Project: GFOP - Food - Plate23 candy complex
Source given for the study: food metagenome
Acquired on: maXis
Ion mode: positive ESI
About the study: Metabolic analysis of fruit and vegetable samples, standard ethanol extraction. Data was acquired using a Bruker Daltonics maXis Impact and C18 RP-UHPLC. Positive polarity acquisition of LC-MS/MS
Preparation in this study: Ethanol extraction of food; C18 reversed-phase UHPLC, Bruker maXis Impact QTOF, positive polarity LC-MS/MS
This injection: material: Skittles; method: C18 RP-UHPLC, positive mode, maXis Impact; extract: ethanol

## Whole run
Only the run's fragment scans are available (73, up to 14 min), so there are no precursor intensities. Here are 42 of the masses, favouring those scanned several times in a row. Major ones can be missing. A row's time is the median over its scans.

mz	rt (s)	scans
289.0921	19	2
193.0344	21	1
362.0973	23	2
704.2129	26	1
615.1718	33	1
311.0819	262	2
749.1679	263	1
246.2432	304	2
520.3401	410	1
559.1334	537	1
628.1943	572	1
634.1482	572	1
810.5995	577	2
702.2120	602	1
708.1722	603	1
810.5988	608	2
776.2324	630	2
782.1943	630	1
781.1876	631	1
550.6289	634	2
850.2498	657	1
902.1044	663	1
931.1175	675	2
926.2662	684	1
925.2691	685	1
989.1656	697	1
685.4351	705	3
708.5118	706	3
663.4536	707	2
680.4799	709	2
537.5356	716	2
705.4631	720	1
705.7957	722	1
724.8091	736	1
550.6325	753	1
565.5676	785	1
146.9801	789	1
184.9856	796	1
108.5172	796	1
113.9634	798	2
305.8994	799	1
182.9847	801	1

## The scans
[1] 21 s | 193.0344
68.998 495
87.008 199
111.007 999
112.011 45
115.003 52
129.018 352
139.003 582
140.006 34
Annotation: Citric acid, C6H8O7, [M+H]+, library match (level 2). SMILES O=C(O)CC(O)(CC(=O)O)C(=O)O.
Peak assignments: 68.998 = C3HO2+; 111.007 = C5H3O3+; 115.003 = C4H3O4+ (loss of C2H6O3); 129.018 = C5H5O4+ (loss of CH2O2 + H2O)

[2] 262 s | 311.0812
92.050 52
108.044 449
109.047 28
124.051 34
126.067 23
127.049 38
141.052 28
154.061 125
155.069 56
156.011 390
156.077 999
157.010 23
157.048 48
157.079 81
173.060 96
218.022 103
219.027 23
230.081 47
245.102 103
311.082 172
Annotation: Likely Sulfadimethoxine, COc1cc(NS(=O)(=O)c2ccc(N)cc2)nc(OC)n1 (C12H14N4O4S, [M+H]+).
Structure candidates for C12H14N4O4S [M+H]+, most likely first: Sulfadimethoxine, COc1cc(NS(=O)(=O)c2ccc(N)cc2)nc(OC)n1 (79%); sulphamoprine, COc1cc(OC)nc(NS(=O)(=O)c2ccc(N)cc2)n1 (9%); Sulfadoxine, COc1ncnc(NS(=O)(=O)c2ccc(N)cc2)c1OC (5%); not listed (7%)
Peak assignments: 92.050 = C6H6N+ from *c1ccc(N)cc1; 108.044 = C6H6NO+; 154.061 = C6H8N3O2+ from *Nc1cc(OC)nc(OC)n1; 155.069 = C8H11O3+; 156.011 = C6H6NO2S+ from *S(=O)(=O)c1ccc(N)cc1; 156.077 = C6H10N3O2+ from *Nc1cc(OC)nc(OC)n1; 218.022 = C6H8N3O4S+ from *S(=O)(=O)Nc1cc(OC)nc(OC)n1; 245.102 = C12H13N4O2+ (loss of H2O2S); 311.082 = C12H15N4O4S+ precursor

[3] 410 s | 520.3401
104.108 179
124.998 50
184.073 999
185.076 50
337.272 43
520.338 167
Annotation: LPC 18:2, C26H50NO7P, [M+H]+; lysophosphatidylcholine by its class-specific fragments.
Peak assignments: 184.073 = C5H15NO4P+; 337.272 = C21H37O3+; 520.338 = C26H51NO7P+ precursor

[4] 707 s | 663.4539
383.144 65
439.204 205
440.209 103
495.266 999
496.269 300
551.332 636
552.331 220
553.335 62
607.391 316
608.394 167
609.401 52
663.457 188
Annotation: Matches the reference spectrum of Tris(2,4-di-tert-butylphenyl)phosphate. Formula C42H63O4P, ion [M+H]+, structure CC(C)(C)c1ccc(OP(=O)(Oc2ccc(C(C)(C)C)cc2C(C)(C)C)Oc2ccc(C(C)(C)C)cc2C(C)(C)C)c(C(C)(C)C)c1.
Peak assignments: 439.204 = C26H32O4P+; 440.209 = C26H33O4P+•; 495.266 = C30H40O4P+; 607.391 = C38H56O4P+ (loss of C4H8); 608.394 = C38H57O4P+•; 663.457 = C42H64O4P+ precursor

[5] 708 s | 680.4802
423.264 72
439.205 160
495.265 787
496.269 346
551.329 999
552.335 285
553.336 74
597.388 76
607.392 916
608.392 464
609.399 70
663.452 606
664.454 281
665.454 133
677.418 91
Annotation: Elutes with scan 4, and together they fit one molecule, C42H63O4P, as [M+H]+ there and [M+NH4]+ here. Likely Tris(2,4-di-tert-butylphenyl)phosphate, CC(C)(C)c1ccc(OP(=O)(Oc2ccc(C(C)(C)C)cc2C(C)(C)C)Oc2ccc(C(C)(C)C)cc2C(C)(C)C)c(C(C)(C)C)c1 (C42H63O4P, [M+NH4]+).
Structure candidates for C42H63O4P [M+NH4]+, most likely first: Tris(2,4-di-tert-butylphenyl)phosphate, CC(C)(C)c1ccc(OP(=O)(Oc2ccc(C(C)(C)C)cc2C(C)(C)C)Oc2ccc(C(C)(C)C)cc2C(C)(C)C)c(C(C)(C)C)c1 (80%); not listed (20%)
Peak assignments: 423.264 = C24H40O4P+; 495.265 = C30H40O4P+; 551.329 = C34H48O4P+; 607.392 = C38H56O4P+ (loss of C4H11N); 663.452 = C42H64O4P+ (loss of NH3)

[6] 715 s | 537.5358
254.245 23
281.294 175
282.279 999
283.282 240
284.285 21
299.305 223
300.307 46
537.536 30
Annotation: Tentatively N-[2-(hexadecanoylamino)ethyl]hexadecanamide, CCCCCCCCCCCCCCCC(=O)NCCNC(=O)CCCCCCCCCCCCCCC or a related isomer (C34H68N2O2, [M+H]+).
Peak assignments: 281.294 = C18H37N2+; 282.279 = C18H36NO+; 299.305 = C18H39N2O+; 537.536 = C34H69N2O2+ precursor

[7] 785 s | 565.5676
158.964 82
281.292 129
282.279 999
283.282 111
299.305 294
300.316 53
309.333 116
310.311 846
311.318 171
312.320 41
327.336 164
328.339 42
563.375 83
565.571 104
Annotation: [M+H]+ of C36H72N2O2; probably N-[2-(hexadecanoylamino)ethyl]octadecanamide, CCCCCCCCCCCCCCCCCC(=O)NCCNC(=O)CCCCCCCCCCCCCCC or a near isomer.
Peak assignments: 281.292 = C18H37N2+; 282.279 = C18H36NO+; 299.305 = C18H39N2O+; 310.311 = C20H40NO+; 327.336 = C20H43N2O+; 565.571 = C36H73N2O2+ precursor

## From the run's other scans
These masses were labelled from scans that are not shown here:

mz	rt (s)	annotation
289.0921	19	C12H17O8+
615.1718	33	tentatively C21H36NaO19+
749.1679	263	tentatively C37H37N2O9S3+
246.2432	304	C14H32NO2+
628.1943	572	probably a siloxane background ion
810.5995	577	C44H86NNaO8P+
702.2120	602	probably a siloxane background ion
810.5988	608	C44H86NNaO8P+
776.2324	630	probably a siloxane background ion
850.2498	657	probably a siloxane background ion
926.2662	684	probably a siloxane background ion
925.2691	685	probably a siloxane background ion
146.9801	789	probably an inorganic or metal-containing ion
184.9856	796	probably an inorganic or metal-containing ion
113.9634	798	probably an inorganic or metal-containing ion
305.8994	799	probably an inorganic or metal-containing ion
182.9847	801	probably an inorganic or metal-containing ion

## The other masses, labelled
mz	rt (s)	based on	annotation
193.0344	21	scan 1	putatively Citric acid, C6H8O7 [M+H]+
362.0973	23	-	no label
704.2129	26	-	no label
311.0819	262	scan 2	likely Sulfadimethoxine, C12H14N4O4S [M+H]+, often an added standard
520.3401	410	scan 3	LPC 18:2, C26H50NO7P [M+H]+
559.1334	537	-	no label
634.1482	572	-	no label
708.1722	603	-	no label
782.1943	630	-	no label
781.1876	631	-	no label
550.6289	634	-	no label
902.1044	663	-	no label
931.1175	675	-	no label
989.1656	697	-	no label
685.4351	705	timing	probably [M+Na]+ of the molecule that gives 663.4536 (putatively Tris(2,4-di-tert-butylphenyl)phosphate), usually a lab contaminant
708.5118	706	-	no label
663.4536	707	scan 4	putatively Tris(2,4-di-tert-butylphenyl)phosphate, C42H63O4P [M+H]+, usually a lab contaminant
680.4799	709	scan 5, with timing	probably [M+NH4]+ of the molecule that gives 663.4536 (putatively Tris(2,4-di-tert-butylphenyl)phosphate), usually a lab contaminant
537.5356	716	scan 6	tentatively N-[2-(hexadecanoylamino)ethyl]hexadecanamide or an isomer, C34H68N2O2 [M+H]+, usually a lab contaminant
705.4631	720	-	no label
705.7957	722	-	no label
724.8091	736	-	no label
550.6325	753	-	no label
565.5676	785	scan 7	likely N-[2-(hexadecanoylamino)ethyl]octadecanamide or an isomer, C36H72N2O2 [M+H]+, usually a lab contaminant
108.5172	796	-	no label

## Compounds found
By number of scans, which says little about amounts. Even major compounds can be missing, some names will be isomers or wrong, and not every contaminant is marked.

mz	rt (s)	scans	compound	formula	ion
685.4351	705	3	putatively Tris(2,4-di-tert-butylphenyl)phosphate, usually a lab contaminant	C42H63O4P	probably [M+Na]+
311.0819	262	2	likely Sulfadimethoxine, often an added standard	C12H14N4O4S	[M+H]+
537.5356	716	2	tentatively N-[2-(hexadecanoylamino)ethyl]hexadecanamide or an isomer, usually a lab contaminant	C34H68N2O2	[M+H]+
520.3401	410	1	LPC 18:2	C26H50NO7P	[M+H]+
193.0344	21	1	putatively Citric acid	C6H8O7	[M+H]+
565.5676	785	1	likely N-[2-(hexadecanoylamino)ethyl]octadecanamide or an isomer, usually a lab contaminant	C36H72N2O2	[M+H]+